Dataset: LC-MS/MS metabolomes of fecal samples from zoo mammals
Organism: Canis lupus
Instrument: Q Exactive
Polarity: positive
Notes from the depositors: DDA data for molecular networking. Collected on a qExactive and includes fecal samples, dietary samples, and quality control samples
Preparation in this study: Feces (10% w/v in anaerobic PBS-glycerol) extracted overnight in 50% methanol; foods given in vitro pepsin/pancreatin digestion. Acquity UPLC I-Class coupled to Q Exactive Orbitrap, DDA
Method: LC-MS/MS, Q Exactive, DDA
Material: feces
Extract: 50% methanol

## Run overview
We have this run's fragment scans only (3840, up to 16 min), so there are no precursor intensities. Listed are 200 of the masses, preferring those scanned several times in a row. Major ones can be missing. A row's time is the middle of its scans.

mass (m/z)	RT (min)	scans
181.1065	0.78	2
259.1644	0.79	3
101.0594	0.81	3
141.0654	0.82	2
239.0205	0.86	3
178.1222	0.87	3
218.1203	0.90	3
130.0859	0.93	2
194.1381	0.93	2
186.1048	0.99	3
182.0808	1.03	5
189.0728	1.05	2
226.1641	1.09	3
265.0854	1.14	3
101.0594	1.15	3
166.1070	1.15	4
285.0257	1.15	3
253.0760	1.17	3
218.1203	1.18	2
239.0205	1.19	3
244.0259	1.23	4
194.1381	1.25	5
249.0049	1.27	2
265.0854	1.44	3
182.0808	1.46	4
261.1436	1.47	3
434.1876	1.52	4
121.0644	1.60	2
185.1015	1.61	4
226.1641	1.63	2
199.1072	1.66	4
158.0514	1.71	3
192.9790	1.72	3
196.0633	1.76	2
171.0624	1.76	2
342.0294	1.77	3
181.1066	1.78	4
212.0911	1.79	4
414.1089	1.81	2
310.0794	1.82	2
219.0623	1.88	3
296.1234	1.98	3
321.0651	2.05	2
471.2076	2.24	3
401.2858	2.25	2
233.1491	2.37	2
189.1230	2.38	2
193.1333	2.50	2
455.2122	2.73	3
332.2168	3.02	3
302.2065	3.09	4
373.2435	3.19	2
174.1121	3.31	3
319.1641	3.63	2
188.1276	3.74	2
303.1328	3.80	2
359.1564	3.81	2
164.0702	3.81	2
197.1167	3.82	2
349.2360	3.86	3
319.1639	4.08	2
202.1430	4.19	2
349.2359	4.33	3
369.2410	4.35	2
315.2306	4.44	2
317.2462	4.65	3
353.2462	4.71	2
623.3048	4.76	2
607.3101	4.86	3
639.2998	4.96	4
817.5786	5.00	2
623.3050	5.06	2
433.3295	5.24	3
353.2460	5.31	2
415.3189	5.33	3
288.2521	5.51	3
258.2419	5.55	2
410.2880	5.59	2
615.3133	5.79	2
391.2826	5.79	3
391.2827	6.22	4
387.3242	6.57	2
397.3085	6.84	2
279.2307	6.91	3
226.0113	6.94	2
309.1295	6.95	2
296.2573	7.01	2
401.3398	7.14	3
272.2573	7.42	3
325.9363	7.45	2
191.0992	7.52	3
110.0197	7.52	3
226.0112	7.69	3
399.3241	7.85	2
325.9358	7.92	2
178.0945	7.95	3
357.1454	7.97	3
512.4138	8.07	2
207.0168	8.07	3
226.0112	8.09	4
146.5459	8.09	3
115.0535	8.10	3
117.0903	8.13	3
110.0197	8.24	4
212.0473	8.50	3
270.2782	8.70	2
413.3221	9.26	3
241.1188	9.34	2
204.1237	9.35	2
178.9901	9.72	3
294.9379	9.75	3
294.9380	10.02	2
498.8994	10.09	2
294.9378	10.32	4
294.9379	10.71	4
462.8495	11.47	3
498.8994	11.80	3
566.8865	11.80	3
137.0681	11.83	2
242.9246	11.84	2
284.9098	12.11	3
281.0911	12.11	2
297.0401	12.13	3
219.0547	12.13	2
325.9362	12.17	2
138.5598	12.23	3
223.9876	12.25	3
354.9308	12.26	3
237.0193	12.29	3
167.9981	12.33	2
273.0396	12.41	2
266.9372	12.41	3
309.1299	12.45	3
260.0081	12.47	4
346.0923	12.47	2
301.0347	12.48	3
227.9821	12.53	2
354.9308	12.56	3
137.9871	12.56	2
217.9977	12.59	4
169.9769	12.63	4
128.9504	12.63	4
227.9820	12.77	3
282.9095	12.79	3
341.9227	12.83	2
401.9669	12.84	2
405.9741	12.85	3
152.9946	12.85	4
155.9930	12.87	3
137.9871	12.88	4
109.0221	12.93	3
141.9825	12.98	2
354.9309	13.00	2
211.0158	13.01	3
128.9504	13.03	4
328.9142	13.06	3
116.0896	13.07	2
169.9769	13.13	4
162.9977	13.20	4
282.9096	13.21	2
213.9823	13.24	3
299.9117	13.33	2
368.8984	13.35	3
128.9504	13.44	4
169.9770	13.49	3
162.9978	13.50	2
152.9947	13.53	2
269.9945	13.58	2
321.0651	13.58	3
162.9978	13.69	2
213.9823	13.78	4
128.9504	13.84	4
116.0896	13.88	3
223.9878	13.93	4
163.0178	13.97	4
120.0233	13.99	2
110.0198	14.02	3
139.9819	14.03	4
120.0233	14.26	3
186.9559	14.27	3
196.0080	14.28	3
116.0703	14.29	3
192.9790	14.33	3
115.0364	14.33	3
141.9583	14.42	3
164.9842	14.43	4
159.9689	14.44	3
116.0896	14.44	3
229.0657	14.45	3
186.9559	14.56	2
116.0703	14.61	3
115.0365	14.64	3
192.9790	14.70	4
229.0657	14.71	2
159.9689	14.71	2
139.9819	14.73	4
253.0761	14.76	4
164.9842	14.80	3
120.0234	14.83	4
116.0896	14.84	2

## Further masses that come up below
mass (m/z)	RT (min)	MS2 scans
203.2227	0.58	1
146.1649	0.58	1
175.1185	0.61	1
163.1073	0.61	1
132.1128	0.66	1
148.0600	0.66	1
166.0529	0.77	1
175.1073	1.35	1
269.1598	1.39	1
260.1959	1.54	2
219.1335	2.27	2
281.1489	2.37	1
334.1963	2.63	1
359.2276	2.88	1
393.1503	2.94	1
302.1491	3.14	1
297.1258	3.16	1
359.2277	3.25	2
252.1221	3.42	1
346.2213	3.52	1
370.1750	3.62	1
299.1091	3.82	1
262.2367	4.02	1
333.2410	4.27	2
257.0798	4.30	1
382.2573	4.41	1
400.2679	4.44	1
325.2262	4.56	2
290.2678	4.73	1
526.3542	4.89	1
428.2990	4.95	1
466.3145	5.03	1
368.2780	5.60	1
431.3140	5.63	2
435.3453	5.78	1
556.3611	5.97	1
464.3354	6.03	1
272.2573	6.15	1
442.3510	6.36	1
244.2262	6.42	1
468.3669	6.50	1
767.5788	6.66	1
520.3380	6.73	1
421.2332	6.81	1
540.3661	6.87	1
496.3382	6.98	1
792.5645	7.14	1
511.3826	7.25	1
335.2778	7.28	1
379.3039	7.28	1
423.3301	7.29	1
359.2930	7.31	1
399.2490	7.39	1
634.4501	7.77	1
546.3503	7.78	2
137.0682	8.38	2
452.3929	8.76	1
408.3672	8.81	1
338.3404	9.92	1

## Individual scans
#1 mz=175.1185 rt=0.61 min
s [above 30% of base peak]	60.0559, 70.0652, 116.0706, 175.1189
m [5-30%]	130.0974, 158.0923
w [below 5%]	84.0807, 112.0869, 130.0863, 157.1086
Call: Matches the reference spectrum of Arginine. Formula C6H14N4O2, ion [M+H]+, structure N=C(N)NCCCC(N)C(=O)O.
Peak assignments:
  70.0652: C4H8N+
  112.0869: C5H10N3+ loss of CH5NO2
  116.0706: C5H10NO2+ (piece *CCCC(N)C(=O)O)
  130.0974: C5H12N3O+ loss of CH3NO
  157.1086: C6H13N4O+ loss of H2O
  158.0923: C6H12N3O2+ loss of NH3
  175.1189: C6H15N4O2+ precursor

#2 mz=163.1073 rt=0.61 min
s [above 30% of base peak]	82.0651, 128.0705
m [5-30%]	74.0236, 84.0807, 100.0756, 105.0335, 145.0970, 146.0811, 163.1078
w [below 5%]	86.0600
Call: Level 2: 5-hydroxylysine | C6H14N2O3 | [M+H]+ | NCC(O)CCC(N)C(=O)O.
Peak assignments:
  74.0236: C2H4NO2+ loss of C4H11NO
  82.0651: C5H8N+
  84.0807: C5H10N+ loss of CH5NO3
  100.0756: C5H10NO+ loss of CH5NO2
  128.0705: C6H10NO2+ loss of H2O + NH3
  145.0970: C6H13N2O2+ loss of H2O
  146.0811: C6H12NO3+ loss of NH3
  163.1078: C6H15N2O3+ precursor

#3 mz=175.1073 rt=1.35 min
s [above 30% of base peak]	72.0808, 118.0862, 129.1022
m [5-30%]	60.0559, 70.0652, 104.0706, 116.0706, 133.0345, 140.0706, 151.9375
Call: C7H14N2O3, [M+H]+: Gly-Val or an isomer (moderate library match). CC(C)C(NC(=O)CN)C(=O)O.
Peak assignments:
  70.0652: C4H8N+
  72.0808: C4H10N+
  104.0706: C4H10NO2+ loss of C3H5NO
  116.0706: C5H10NO2+ loss of C2H5NO
  118.0862: C5H12NO2+ loss of C2H3NO
  129.1022: C6H13N2O+ loss of CH2O2

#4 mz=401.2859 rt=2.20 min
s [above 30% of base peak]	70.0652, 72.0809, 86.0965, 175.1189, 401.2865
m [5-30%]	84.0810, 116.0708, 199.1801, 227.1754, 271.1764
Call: C18H36N6O4, [M+H]+: leucylisoleucylarginine or an isomer (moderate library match). CCC(C)C(NC(=O)C(N)CC(C)C)C(=O)NC(CCCN=C(N)N)C(=O)O Could also be leucylleucylarginine (CC(C)CC(N)C(=O)NC(CC(C)C)C(=O)NC(CCCN=C(N)N)C(=O)O).
Peak assignments:
  70.0652: C4H8N+
  72.0809: C4H10N+
  84.0810: C5H10N+
  86.0965: C5H12N+
  116.0708: C5H10NO2+
  175.1189: C6H15N4O2+
  199.1801: C11H23N2O+
  227.1754: C12H23N2O2+
  271.1764: C12H23N4O3+
  401.2865: C18H37N6O4+ precursor

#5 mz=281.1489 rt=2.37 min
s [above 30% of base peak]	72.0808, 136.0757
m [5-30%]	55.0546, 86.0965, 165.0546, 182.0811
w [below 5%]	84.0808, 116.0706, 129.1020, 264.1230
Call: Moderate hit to Val-Tyr, CC(C)C(N)C(=O)NC(Cc1ccc(O)cc1)C(=O)O; C14H20N2O4 as [M+H]+. The formula is firmer than the structure.
Peak assignments:
  55.0546: C4H7+
  72.0808: C4H10N+
  136.0757: C8H10NO+
  165.0546: C9H9O3+
  182.0811: C9H12NO3+ loss of C5H9NO

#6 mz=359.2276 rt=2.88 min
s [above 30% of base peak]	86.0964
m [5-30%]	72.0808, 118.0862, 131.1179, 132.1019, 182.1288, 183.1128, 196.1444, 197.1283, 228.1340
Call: [M+H]+ of C16H30N4O5; a weak lead is Gln-Val-Leu, CC(C)CC(NC(=O)C(NC(=O)C(N)CCC(N)=O)C(C)C)C(=O)O or something close to it. Estimated probability 0.51.
Structure candidates for C16H30N4O5 [M+H]+, most likely first:
  Gln-Val-Leu, CC(C)CC(NC(=O)C(NC(=O)C(N)CCC(N)=O)C(C)C)C(=O)O: 33%
  Gln-Val-Ile, CCC(C)C(NC(=O)C(NC(=O)C(N)CCC(N)=O)C(C)C)C(=O)O: 12%
  other: 55%
Peak assignments:
  72.0808: C4H10N+
  86.0964: C5H12N+
  118.0862: C5H12NO2+
  131.1179: C6H15N2O+
  132.1019: C6H14NO2+
  182.1288: C9H16N3O+
  183.1128: C9H15N2O2+
  196.1444: C10H18N3O+
  197.1283: C10H17N2O2+
  228.1340: C10H18N3O3+

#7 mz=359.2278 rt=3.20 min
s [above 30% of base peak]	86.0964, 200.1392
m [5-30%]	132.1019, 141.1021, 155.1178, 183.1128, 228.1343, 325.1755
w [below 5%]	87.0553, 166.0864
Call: [M+H]+ of C16H30N4O5; a weak lead is Asn-Leu-Ile, CCC(C)C(NC(=O)C(CC(C)C)NC(=O)C(N)CC(N)=O)C(=O)O or something close to it. Estimated probability 0.52.
Peak assignments:
  86.0964: C5H12N+
  132.1019: C6H14NO2+
  141.1021: C7H13N2O+
  155.1178: C8H15N2O+
  183.1128: C9H15N2O2+
  200.1392: C9H18N3O2+
  228.1343: C10H18N3O3+

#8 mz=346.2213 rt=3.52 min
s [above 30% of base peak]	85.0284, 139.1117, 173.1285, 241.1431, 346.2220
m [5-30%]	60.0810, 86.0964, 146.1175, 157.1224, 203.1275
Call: Fragments are those of a acylcarnitine. Mass fits CAR 10:1;O2, C17H31NO6, as [M+H]+. Only the carbons, unsaturation and extra oxygens of the chain are known.
Peak assignments:
  60.0810: C3H10N+
  85.0284: C4H5O2+
  86.0964: C5H12N+
  139.1117: C9H15O+
  146.1175: C7H16NO2+
  157.1224: C9H17O2+
  203.1275: C10H19O4+
  241.1431: C13H21O4+
  346.2220: C17H32NO6+ precursor

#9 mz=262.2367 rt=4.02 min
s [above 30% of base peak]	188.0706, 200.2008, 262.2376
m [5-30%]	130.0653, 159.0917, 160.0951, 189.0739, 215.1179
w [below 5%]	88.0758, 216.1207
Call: Likely 2-[2-(2-hydroxyethoxy)ethyl-octylamino]ethanol, CCCCCCCCN(CCO)CCOCCO (C14H31NO3, [M+H]+).

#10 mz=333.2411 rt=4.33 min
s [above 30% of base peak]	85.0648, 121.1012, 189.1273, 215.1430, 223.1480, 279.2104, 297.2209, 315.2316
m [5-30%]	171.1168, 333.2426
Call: Formula C21H32O3, ion [M+H]+. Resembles Alfaxalone (CC(=O)C1CCC2C3CCC4CC(O)CCC4(C)C3C(=O)CC12C) but not peak for peak; possibly an isomer.
Peak assignments:
  85.0648: C5H9O+
  121.1012: C9H13+
  171.1168: C13H15+
  215.1430: C15H19O+
  279.2104: C21H27+ loss of 3 H2O
  297.2209: C21H29O+ loss of 2 H2O
  315.2316: C21H31O2+ loss of H2O
  333.2426: C21H33O3+ precursor

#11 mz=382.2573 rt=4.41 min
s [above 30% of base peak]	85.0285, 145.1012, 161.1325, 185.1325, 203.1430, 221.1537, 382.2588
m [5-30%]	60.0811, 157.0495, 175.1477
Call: CAR 14:3;O, C21H35NO5, [M+H]+; acylcarnitine by its class-specific fragments.
Peak assignments:
  60.0811: C3H10N+
  85.0285: C4H5O2+
  145.1012: C11H13+
  157.0495: C7H9O4+
  161.1325: C12H17+
  175.1477: C13H19+
  185.1325: C14H17+
  203.1430: C14H19O+
  221.1537: C14H21O2+
  382.2588: C21H36NO5+ precursor

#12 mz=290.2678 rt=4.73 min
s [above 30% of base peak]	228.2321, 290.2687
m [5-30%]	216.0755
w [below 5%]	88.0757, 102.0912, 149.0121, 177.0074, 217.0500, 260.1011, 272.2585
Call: [M+H]+ of C16H35NO3; probably 2-[decyl-[2-(2-hydroxyethoxy)ethyl]amino]ethanol, CCCCCCCCCCN(CCO)CCOCCO or a near isomer. Estimated probability 0.75. Likely class: Organonitrogen compounds.
Peak assignments:
  88.0757: C4H10NO+
  102.0912: C5H12NO+
  228.2321: C14H30NO+ loss of C2H6O2
  272.2585: C16H34NO2+ loss of H2O
  290.2687: C16H36NO3+ precursor

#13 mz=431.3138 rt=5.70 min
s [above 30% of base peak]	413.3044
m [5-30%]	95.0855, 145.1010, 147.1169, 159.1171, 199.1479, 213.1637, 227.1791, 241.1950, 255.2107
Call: [M+H-2H2O]+ of C27H46O6; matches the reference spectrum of CC(CCCC(CO)C(=O)O)C1CCC2C3C(O)CC4CC(O)CCC4(C)C3CC(O)C12C.
Peak assignments:
  95.0855: C7H11+
  145.1010: C11H13+
  147.1169: C11H15+
  159.1171: C12H15+
  199.1479: C15H19+
  213.1637: C16H21+
  227.1791: C17H23+
  241.1950: C18H25+
  255.2107: C19H27+
  413.3044: C27H41O3+ loss of H2O

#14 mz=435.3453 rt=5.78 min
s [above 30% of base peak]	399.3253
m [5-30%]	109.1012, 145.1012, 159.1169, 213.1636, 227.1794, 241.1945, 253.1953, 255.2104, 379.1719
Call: Putatively Latimerol (C27H48O5, [M+H-H2O]+): C(O)C(CO)CCCC(C)C1CCC2C3C(O)CC4CC(O)CCC4(C)C3CC(O)C12C The spectrum does not separate it from 5beta-Bufol (CC(CCCC(C)(O)CO)C1CCC2C3C(O)CC4CC(O)CCC4(C)C3CC(O)C12C).
Peak assignments:
  109.1012: C8H13+
  145.1012: C11H13+
  159.1169: C12H15+
  213.1636: C16H21+
  227.1794: C17H23+
  399.3253: C27H43O2+ loss of 2 H2O

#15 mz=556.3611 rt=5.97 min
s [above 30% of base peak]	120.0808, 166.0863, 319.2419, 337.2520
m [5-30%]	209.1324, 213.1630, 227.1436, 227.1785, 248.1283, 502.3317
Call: Putatively Phe-CA (C33H49NO6, [M+H]+): CC(CCC(=O)NC(Cc1ccccc1)C(=O)O)C1CCC2C3C(O)CC4CC(O)CCC4(C)C3CC(O)C12C No standard was run, so an isomer is possible.
Peak assignments:
  120.0808: C8H10N+ phenylalanine immonium
  166.0863: C9H12NO2+ (piece *NC(Cc1ccccc1)C(=O)O)
  209.1324: C16H17+
  213.1630: C16H21+
  227.1436: C16H19O+
  227.1785: C17H23+
  248.1283: C14H18NO3+ (piece *C(C)CCC(=O)NC(Cc1ccccc1)C(=O)O)
  319.2419: C24H31+
  337.2520: C24H33O+
  502.3317: C33H44NO3+ loss of 3 H2O

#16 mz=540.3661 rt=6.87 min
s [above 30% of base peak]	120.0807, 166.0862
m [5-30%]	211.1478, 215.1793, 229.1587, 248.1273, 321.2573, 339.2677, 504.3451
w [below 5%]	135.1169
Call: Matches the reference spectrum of Phe-DCA. Formula C33H49NO5, ion [M+H]+, structure CC(CCC(=O)NC(Cc1ccccc1)C(=O)O)C1CCC2C3CCC4CC(O)CCC4(C)C3CC(O)C12C. Ambiguous: Phenylalanine conjugated chenodeoxycholic acid (CC(CCC(=O)NC(Cc1ccccc1)C(=O)O)C1CCC2C3C(O)CC4CC(O)CCC4(C)C3CCC12C) fits too.
Peak assignments:
  120.0807: C8H10N+
  135.1169: C10H15+
  166.0862: C9H12NO2+
  211.1478: C16H19+
  215.1793: C16H23+
  229.1587: C16H21O+
  248.1273: C14H18NO3+
  321.2573: C24H33+
  339.2677: C24H35O+

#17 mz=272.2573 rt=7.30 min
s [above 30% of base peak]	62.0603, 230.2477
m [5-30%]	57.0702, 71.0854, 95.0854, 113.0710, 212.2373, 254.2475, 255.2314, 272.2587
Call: N-acylethanolamine; NAE 14:0; C16H33NO2; [M+H]+. Branching and the place of the chain on the backbone are not determined.
Peak assignments:
  57.0702: C4H9+
  62.0603: C2H8NO+
  71.0854: C5H11+
  95.0854: C7H11+
  212.2373: C14H30N+ loss of C2H4O2
  230.2477: C14H32NO+ loss of C2H2O
  254.2475: C16H32NO+ loss of H2O
  255.2314: C16H31O2+ loss of NH3
  272.2587: C16H34NO2+ precursor

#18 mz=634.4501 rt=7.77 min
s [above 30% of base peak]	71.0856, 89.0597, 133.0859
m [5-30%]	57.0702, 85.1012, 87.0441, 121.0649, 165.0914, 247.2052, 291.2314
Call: Putatively Nonoxynol-9 (C33H60O10, [M+NH4]+): CCCCCCCCCc1ccc(OCCOCCOCCOCCOCCOCCOCCOCCOCCO)cc1 Stereochemistry is not determined.
Peak assignments:
  57.0702: C4H9+ (piece *CCCC)
  71.0856: C5H11+ (piece *CCCCC)
  85.1012: C6H13+ (piece *CCCCCC)
  87.0441: C4H7O2+
  89.0597: C4H9O2+ (piece *CCOCCO)
  121.0649: C8H9O+
  133.0859: C6H13O3+ (piece *CCOCCOCCO)
  165.0914: C10H13O2+
  247.2052: C17H27O+ (piece *CCOc1ccc(CCCCCCCCC)cc1)
  291.2314: C19H31O2+ (piece *CCOCCOc1ccc(CCCCCCCCC)cc1)

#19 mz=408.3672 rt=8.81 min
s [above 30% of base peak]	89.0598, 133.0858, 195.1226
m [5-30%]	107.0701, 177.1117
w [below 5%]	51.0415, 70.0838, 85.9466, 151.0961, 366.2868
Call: [M+NH4]+ of C22H46O5; a weak lead is 2-[2-[2-(2-tetradecoxyethoxy)ethoxy]ethoxy]ethanol, CCCCCCCCCCCCCCOCCOCCOCCOCCO or something close to it. Estimated probability 0.65. Likely class: Organooxygen compounds.
Peak assignments:
  107.0701: C4H11O3+
  195.1226: C8H19O5+

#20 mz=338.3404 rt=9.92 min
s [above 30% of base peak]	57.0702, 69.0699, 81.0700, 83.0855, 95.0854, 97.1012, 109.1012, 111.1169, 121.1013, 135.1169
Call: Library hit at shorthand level: FA 22:1 amide | C22H43NO | [M+H]+.
Peak assignments:
  57.0702: C4H9+
  69.0699: C5H9+
  81.0700: C6H9+
  83.0855: C6H11+
  95.0854: C7H11+
  97.1012: C7H13+
  109.1012: C8H13+
  111.1169: C8H15+
  121.1013: C9H13+
  135.1169: C10H15+

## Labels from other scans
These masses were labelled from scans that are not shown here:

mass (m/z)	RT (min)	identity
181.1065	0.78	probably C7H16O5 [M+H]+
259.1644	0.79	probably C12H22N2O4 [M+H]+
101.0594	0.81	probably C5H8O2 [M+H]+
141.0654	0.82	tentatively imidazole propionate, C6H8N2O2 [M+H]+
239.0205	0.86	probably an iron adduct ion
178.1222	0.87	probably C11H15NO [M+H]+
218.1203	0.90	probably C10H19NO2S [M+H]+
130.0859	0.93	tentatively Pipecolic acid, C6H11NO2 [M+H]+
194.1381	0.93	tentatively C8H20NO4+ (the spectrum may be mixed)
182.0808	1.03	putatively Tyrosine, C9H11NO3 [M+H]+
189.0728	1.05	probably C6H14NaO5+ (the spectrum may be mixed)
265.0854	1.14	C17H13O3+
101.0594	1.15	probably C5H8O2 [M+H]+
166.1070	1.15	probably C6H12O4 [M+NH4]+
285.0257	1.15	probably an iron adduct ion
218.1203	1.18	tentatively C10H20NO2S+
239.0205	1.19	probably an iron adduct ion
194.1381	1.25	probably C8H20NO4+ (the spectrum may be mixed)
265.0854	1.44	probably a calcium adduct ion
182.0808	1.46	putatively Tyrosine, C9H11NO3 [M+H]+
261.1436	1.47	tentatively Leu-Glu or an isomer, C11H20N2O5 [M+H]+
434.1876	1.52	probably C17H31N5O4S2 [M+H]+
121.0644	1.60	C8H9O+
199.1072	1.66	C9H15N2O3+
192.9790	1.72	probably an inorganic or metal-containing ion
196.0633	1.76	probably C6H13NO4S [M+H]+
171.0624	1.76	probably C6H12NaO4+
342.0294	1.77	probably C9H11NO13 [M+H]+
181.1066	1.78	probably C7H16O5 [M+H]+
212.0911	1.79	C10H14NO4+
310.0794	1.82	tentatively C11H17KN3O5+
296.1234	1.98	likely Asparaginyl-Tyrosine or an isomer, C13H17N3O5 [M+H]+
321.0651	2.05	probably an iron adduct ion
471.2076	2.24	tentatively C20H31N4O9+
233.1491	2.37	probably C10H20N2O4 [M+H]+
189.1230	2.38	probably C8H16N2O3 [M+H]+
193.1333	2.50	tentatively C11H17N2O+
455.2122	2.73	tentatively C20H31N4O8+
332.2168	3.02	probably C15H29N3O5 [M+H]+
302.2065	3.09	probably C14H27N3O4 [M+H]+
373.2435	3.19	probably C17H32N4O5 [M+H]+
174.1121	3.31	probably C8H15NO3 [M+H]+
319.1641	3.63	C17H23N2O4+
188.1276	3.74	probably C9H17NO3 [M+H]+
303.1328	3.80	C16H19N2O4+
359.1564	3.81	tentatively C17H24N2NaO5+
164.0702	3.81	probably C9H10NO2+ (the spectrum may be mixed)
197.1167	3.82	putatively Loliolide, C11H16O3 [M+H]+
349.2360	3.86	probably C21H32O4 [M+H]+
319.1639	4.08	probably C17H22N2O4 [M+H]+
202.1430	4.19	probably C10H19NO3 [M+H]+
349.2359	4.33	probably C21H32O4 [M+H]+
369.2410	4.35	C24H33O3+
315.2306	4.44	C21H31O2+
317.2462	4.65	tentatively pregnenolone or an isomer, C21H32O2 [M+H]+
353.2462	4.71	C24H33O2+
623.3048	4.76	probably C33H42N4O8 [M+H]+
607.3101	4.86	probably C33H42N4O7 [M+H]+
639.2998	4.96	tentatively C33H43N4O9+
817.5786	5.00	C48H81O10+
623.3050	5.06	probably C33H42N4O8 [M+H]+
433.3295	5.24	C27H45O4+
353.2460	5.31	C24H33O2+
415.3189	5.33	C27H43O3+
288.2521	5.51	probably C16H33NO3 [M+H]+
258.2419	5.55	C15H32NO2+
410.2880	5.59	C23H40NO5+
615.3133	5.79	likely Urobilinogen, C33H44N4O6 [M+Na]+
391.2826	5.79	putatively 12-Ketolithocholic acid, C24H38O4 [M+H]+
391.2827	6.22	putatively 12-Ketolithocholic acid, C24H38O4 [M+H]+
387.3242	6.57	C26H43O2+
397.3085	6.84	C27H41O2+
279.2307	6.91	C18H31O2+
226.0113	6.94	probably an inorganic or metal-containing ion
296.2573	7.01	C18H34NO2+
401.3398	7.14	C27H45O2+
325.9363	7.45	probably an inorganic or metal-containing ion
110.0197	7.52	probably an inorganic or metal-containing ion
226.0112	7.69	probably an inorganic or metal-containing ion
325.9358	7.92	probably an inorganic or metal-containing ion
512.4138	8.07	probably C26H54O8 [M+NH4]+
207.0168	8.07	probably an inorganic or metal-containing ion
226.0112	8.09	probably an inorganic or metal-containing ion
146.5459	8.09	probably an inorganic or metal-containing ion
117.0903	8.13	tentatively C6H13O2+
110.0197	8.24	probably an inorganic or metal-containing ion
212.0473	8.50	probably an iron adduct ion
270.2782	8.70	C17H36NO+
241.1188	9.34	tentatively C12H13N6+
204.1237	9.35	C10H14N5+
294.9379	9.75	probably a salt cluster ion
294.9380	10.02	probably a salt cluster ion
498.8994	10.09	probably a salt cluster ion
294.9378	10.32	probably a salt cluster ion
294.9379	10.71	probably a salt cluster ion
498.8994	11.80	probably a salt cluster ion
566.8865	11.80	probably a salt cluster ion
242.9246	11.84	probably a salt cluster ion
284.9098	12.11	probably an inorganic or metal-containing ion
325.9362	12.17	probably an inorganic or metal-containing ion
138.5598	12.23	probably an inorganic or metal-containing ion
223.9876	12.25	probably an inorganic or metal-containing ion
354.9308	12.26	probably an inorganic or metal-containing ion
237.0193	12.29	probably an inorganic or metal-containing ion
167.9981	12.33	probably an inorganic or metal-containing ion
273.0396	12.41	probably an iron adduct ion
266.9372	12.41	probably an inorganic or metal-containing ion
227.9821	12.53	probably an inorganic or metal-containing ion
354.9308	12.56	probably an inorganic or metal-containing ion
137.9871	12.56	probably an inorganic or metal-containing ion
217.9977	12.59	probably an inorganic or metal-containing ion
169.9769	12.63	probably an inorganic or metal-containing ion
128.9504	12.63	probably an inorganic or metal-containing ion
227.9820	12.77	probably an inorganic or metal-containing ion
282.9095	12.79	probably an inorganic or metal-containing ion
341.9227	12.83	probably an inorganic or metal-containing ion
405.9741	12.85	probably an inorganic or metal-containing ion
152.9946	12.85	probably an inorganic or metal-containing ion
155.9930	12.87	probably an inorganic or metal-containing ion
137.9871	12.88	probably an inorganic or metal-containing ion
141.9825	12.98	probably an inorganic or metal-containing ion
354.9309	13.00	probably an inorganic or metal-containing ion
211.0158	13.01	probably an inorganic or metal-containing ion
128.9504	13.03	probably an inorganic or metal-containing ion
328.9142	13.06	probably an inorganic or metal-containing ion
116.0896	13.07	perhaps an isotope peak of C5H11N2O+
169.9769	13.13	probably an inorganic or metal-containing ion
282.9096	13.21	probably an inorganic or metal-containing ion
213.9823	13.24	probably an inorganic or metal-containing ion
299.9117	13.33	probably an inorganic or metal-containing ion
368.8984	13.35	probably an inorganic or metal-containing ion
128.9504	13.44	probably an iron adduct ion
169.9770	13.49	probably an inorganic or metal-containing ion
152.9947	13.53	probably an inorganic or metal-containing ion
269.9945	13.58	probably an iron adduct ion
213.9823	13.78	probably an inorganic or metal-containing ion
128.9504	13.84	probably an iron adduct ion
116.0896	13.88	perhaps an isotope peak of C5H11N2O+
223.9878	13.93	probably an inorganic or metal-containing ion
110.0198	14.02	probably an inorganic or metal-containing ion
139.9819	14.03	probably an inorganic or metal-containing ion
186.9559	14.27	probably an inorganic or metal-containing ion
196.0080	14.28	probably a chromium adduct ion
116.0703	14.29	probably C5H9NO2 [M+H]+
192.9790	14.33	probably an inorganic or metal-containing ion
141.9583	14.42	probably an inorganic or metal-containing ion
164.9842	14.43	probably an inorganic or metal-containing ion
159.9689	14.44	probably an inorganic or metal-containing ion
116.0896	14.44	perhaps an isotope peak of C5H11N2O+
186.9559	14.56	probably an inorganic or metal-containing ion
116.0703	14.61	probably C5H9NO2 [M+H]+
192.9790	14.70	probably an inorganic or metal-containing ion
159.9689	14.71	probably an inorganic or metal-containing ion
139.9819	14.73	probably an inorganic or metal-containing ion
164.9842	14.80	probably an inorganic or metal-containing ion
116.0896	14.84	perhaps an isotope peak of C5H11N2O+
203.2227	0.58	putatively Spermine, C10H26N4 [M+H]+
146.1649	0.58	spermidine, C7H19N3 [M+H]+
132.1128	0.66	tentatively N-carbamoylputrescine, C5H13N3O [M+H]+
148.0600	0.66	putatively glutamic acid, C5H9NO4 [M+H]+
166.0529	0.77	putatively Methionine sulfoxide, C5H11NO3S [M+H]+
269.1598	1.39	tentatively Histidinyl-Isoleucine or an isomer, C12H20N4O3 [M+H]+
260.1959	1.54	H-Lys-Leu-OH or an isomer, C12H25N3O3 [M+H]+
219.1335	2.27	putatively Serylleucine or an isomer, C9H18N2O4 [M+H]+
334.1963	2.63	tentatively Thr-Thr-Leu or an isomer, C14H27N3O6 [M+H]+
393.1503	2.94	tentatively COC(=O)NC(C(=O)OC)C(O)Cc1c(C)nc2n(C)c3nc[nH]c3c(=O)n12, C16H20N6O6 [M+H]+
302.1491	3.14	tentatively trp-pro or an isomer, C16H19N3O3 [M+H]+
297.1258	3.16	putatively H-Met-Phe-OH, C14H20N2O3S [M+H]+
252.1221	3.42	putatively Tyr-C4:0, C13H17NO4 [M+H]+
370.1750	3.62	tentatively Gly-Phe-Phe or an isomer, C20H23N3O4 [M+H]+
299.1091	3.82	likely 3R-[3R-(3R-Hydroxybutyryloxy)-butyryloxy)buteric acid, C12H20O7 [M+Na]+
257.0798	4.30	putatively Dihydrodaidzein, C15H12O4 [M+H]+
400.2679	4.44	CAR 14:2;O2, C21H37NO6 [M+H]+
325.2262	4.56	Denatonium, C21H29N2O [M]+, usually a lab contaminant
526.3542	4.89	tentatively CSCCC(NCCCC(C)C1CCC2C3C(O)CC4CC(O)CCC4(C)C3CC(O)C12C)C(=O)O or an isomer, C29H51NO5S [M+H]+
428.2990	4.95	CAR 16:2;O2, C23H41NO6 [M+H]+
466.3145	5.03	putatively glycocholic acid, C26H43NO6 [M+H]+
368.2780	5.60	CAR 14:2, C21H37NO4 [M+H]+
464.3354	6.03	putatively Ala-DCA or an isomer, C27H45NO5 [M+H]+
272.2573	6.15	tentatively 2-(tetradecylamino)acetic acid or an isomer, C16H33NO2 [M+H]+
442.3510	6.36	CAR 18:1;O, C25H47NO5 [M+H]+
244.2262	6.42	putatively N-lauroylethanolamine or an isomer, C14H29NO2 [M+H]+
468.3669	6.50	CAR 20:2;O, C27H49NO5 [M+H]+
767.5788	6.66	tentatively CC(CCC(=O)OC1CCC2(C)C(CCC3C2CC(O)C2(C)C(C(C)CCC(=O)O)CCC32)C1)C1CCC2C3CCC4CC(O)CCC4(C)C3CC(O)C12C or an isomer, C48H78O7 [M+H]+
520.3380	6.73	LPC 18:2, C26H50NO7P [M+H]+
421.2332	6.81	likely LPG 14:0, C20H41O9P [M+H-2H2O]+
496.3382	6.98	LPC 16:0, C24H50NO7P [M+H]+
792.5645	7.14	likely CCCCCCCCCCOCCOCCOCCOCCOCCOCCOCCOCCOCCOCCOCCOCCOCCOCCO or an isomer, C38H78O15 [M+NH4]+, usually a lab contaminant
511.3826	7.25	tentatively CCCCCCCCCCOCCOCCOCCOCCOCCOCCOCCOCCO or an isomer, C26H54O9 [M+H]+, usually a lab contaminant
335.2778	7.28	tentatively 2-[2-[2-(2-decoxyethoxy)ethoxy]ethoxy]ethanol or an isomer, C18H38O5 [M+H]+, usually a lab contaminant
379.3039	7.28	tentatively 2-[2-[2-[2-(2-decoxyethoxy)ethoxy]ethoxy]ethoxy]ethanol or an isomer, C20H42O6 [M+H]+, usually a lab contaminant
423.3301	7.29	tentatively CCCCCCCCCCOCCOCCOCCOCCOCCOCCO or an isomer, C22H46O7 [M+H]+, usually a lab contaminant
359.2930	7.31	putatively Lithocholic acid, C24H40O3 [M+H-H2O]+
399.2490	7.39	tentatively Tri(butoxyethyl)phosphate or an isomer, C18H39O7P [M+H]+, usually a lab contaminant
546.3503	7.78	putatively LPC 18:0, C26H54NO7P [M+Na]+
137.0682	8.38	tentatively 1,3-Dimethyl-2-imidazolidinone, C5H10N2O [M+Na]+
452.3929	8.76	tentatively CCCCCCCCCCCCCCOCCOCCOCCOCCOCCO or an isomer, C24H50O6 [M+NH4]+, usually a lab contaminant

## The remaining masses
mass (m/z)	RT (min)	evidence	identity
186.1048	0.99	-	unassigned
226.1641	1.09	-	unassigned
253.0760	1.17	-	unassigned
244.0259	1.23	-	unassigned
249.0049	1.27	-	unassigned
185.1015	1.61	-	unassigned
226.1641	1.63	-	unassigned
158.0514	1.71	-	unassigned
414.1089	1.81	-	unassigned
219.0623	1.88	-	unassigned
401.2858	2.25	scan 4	tentatively leucylisoleucylarginine or an isomer, C18H36N6O4 [M+H]+
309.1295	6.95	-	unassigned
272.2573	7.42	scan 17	NAE 14:0, C16H33NO2 [M+H]+
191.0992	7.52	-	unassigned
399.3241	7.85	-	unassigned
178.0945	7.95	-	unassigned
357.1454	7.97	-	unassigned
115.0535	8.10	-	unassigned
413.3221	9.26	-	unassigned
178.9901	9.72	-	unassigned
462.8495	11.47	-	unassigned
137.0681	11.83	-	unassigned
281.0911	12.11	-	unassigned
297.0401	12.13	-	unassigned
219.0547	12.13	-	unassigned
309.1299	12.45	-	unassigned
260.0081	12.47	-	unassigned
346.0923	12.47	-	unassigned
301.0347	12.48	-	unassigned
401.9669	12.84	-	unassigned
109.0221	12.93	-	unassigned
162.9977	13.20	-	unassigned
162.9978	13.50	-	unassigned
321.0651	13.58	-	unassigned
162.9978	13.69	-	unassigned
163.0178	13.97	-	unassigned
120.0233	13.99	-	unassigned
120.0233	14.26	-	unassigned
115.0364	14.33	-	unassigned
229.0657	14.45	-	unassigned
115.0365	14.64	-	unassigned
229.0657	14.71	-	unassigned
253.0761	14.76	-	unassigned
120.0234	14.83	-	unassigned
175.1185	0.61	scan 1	putatively Arginine, C6H14N4O2 [M+H]+
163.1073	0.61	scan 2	putatively 5-hydroxylysine, C6H14N2O3 [M+H]+
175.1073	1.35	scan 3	tentatively Gly-Val or an isomer, C7H14N2O3 [M+H]+
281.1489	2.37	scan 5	tentatively Val-Tyr or an isomer, C14H20N2O4 [M+H]+
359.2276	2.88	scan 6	tentatively Gln-Val-Leu or an isomer, C16H30N4O5 [M+H]+
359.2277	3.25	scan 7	tentatively Asn-Leu-Ile or an isomer, C16H30N4O5 [M+H]+
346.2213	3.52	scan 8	CAR 10:1;O2, C17H31NO6 [M+H]+
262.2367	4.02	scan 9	likely 2-[2-(2-hydroxyethoxy)ethyl-octylamino]ethanol, C14H31NO3 [M+H]+, usually a lab contaminant
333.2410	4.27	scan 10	tentatively Alfaxalone or an isomer, C21H32O3 [M+H]+
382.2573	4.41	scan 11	CAR 14:3;O, C21H35NO5 [M+H]+
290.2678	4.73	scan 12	likely 2-[decyl-[2-(2-hydroxyethoxy)ethyl]amino]ethanol or an isomer, C16H35NO3 [M+H]+, usually a lab contaminant
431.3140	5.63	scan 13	putatively CC(CCCC(CO)C(=O)O)C1CCC2C3C(O)CC4CC(O)CCC4(C)C3CC(O)C12C, C27H46O6 [M+H-2H2O]+
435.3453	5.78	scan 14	putatively Latimerol or an isomer, C27H48O5 [M+H-H2O]+
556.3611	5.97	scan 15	putatively Phe-CA, C33H49NO6 [M+H]+
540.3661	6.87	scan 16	putatively Phe-DCA or an isomer, C33H49NO5 [M+H]+
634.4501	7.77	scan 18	putatively Nonoxynol-9, C33H60O10 [M+NH4]+, usually a lab contaminant
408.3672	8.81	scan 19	tentatively 2-[2-[2-(2-tetradecoxyethoxy)ethoxy]ethoxy]ethanol or an isomer, C22H46O5 [M+NH4]+, usually a lab contaminant
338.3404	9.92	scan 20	putatively FA 22:1 amide, C22H43NO [M+H]+, usually a lab contaminant

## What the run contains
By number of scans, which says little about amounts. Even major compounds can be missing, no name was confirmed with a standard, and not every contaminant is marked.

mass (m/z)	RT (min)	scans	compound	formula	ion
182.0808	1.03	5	putatively Tyrosine	C9H11NO3	[M+H]+
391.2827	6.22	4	putatively 12-Ketolithocholic acid	C24H38O4	[M+H]+
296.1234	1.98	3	likely Asparaginyl-Tyrosine or an isomer	C13H17N3O5	[M+H]+
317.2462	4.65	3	tentatively pregnenolone or an isomer	C21H32O2	[M+H]+
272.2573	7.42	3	NAE 14:0	C16H33NO2	[M+H]+
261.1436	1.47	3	tentatively Leu-Glu or an isomer	C11H20N2O5	[M+H]+
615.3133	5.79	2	likely Urobilinogen	C33H44N4O6	[M+Na]+
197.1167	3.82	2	putatively Loliolide	C11H16O3	[M+H]+
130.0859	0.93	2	tentatively Pipecolic acid	C6H11NO2	[M+H]+
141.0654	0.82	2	tentatively imidazole propionate	C6H8N2O2	[M+H]+
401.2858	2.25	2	tentatively leucylisoleucylarginine or an isomer	C18H36N6O4	[M+H]+
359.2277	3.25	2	tentatively Asn-Leu-Ile or an isomer	C16H30N4O5	[M+H]+
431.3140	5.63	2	putatively CC(CCCC(CO)C(=O)O)C1CCC2C3C(O)CC4CC(O)CCC4(C)C3CC(O)C12C	C27H46O6	[M+H-2H2O]+
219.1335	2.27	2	putatively Serylleucine or an isomer	C9H18N2O4	[M+H]+
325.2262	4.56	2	Denatonium, usually a lab contaminant	C21H29N2O	[M]+
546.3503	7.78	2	putatively LPC 18:0	C26H54NO7P	[M+Na]+
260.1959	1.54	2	H-Lys-Leu-OH or an isomer	C12H25N3O3	[M+H]+
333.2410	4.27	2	tentatively Alfaxalone or an isomer	C21H32O3	[M+H]+
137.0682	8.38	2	tentatively 1,3-Dimethyl-2-imidazolidinone	C5H10N2O	[M+Na]+
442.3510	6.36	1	CAR 18:1;O	C25H47NO5	[M+H]+
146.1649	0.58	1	spermidine	C7H19N3	[M+H]+
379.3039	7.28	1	tentatively 2-[2-[2-[2-(2-decoxyethoxy)ethoxy]ethoxy]ethoxy]ethanol or an isomer, usually a lab contaminant	C20H42O6	[M+H]+
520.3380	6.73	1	LPC 18:2	C26H50NO7P	[M+H]+
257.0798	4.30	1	putatively Dihydrodaidzein	C15H12O4	[M+H]+
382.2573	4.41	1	CAR 14:3;O	C21H35NO5	[M+H]+
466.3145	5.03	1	putatively glycocholic acid	C26H43NO6	[M+H]+
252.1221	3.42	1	putatively Tyr-C4:0	C13H17NO4	[M+H]+
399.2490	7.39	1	tentatively Tri(butoxyethyl)phosphate or an isomer, usually a lab contaminant	C18H39O7P	[M+H]+
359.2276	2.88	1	tentatively Gln-Val-Leu or an isomer	C16H30N4O5	[M+H]+
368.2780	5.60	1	CAR 14:2	C21H37NO4	[M+H]+
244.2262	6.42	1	putatively N-lauroylethanolamine or an isomer	C14H29NO2	[M+H]+
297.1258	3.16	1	putatively H-Met-Phe-OH	C14H20N2O3S	[M+H]+
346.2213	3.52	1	CAR 10:1;O2	C17H31NO6	[M+H]+
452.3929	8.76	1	tentatively CCCCCCCCCCCCCCOCCOCCOCCOCCOCCO or an isomer, usually a lab contaminant	C24H50O6	[M+NH4]+
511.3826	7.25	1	tentatively CCCCCCCCCCOCCOCCOCCOCCOCCOCCOCCOCCO or an isomer, usually a lab contaminant	C26H54O9	[M+H]+
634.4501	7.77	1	putatively Nonoxynol-9, usually a lab contaminant	C33H60O10	[M+NH4]+
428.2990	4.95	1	CAR 16:2;O2	C23H41NO6	[M+H]+
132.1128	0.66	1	tentatively N-carbamoylputrescine	C5H13N3O	[M+H]+
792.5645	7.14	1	likely CCCCCCCCCCOCCOCCOCCOCCOCCOCCOCCOCCOCCOCCOCCOCCOCCOCCO or an isomer, usually a lab contaminant	C38H78O15	[M+NH4]+
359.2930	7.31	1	putatively Lithocholic acid	C24H40O3	[M+H-H2O]+
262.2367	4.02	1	likely 2-[2-(2-hydroxyethoxy)ethyl-octylamino]ethanol, usually a lab contaminant	C14H31NO3	[M+H]+
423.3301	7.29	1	tentatively CCCCCCCCCCOCCOCCOCCOCCOCCOCCO or an isomer, usually a lab contaminant	C22H46O7	[M+H]+
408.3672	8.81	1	tentatively 2-[2-[2-(2-tetradecoxyethoxy)ethoxy]ethoxy]ethanol or an isomer, usually a lab contaminant	C22H46O5	[M+NH4]+
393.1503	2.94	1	tentatively COC(=O)NC(C(=O)OC)C(O)Cc1c(C)nc2n(C)c3nc[nH]c3c(=O)n12	C16H20N6O6	[M+H]+
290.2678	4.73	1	likely 2-[decyl-[2-(2-hydroxyethoxy)ethyl]amino]ethanol or an isomer, usually a lab contaminant	C16H35NO3	[M+H]+
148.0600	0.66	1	putatively glutamic acid	C5H9NO4	[M+H]+
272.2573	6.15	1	tentatively 2-(tetradecylamino)acetic acid or an isomer	C16H33NO2	[M+H]+
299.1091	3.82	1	likely 3R-[3R-(3R-Hydroxybutyryloxy)-butyryloxy)buteric acid	C12H20O7	[M+Na]+
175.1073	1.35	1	tentatively Gly-Val or an isomer	C7H14N2O3	[M+H]+
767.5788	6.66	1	tentatively CC(CCC(=O)OC1CCC2(C)C(CCC3C2CC(O)C2(C)C(C(C)CCC(=O)O)CCC32)C1)C1CCC2C3CCC4CC(O)CCC4(C)C3CC(O)C12C or an isomer	C48H78O7	[M+H]+
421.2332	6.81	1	likely LPG 14:0	C20H41O9P	[M+H-2H2O]+
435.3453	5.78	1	putatively Latimerol or an isomer	C27H48O5	[M+H-H2O]+
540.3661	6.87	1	putatively Phe-DCA or an isomer	C33H49NO5	[M+H]+
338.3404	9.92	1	putatively FA 22:1 amide, usually a lab contaminant	C22H43NO	[M+H]+
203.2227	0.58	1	putatively Spermine	C10H26N4	[M+H]+
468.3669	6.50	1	CAR 20:2;O	C27H49NO5	[M+H]+
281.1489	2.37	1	tentatively Val-Tyr or an isomer	C14H20N2O4	[M+H]+
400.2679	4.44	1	CAR 14:2;O2	C21H37NO6	[M+H]+
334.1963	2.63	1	tentatively Thr-Thr-Leu or an isomer	C14H27N3O6	[M+H]+
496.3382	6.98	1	LPC 16:0	C24H50NO7P	[M+H]+
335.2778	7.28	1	tentatively 2-[2-[2-(2-decoxyethoxy)ethoxy]ethoxy]ethanol or an isomer, usually a lab contaminant	C18H38O5	[M+H]+
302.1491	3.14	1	tentatively trp-pro or an isomer	C16H19N3O3	[M+H]+
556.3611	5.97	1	putatively Phe-CA	C33H49NO6	[M+H]+
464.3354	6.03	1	putatively Ala-DCA or an isomer	C27H45NO5	[M+H]+
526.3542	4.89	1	tentatively CSCCC(NCCCC(C)C1CCC2C3C(O)CC4CC(O)CCC4(C)C3CC(O)C12C)C(=O)O or an isomer	C29H51NO5S	[M+H]+
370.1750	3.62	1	tentatively Gly-Phe-Phe or an isomer	C20H23N3O4	[M+H]+
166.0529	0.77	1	putatively Methionine sulfoxide	C5H11NO3S	[M+H]+
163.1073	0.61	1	putatively 5-hydroxylysine	C6H14N2O3	[M+H]+
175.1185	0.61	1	putatively Arginine	C6H14N4O2	[M+H]+
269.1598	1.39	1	tentatively Histidinyl-Isoleucine or an isomer	C12H20N4O3	[M+H]+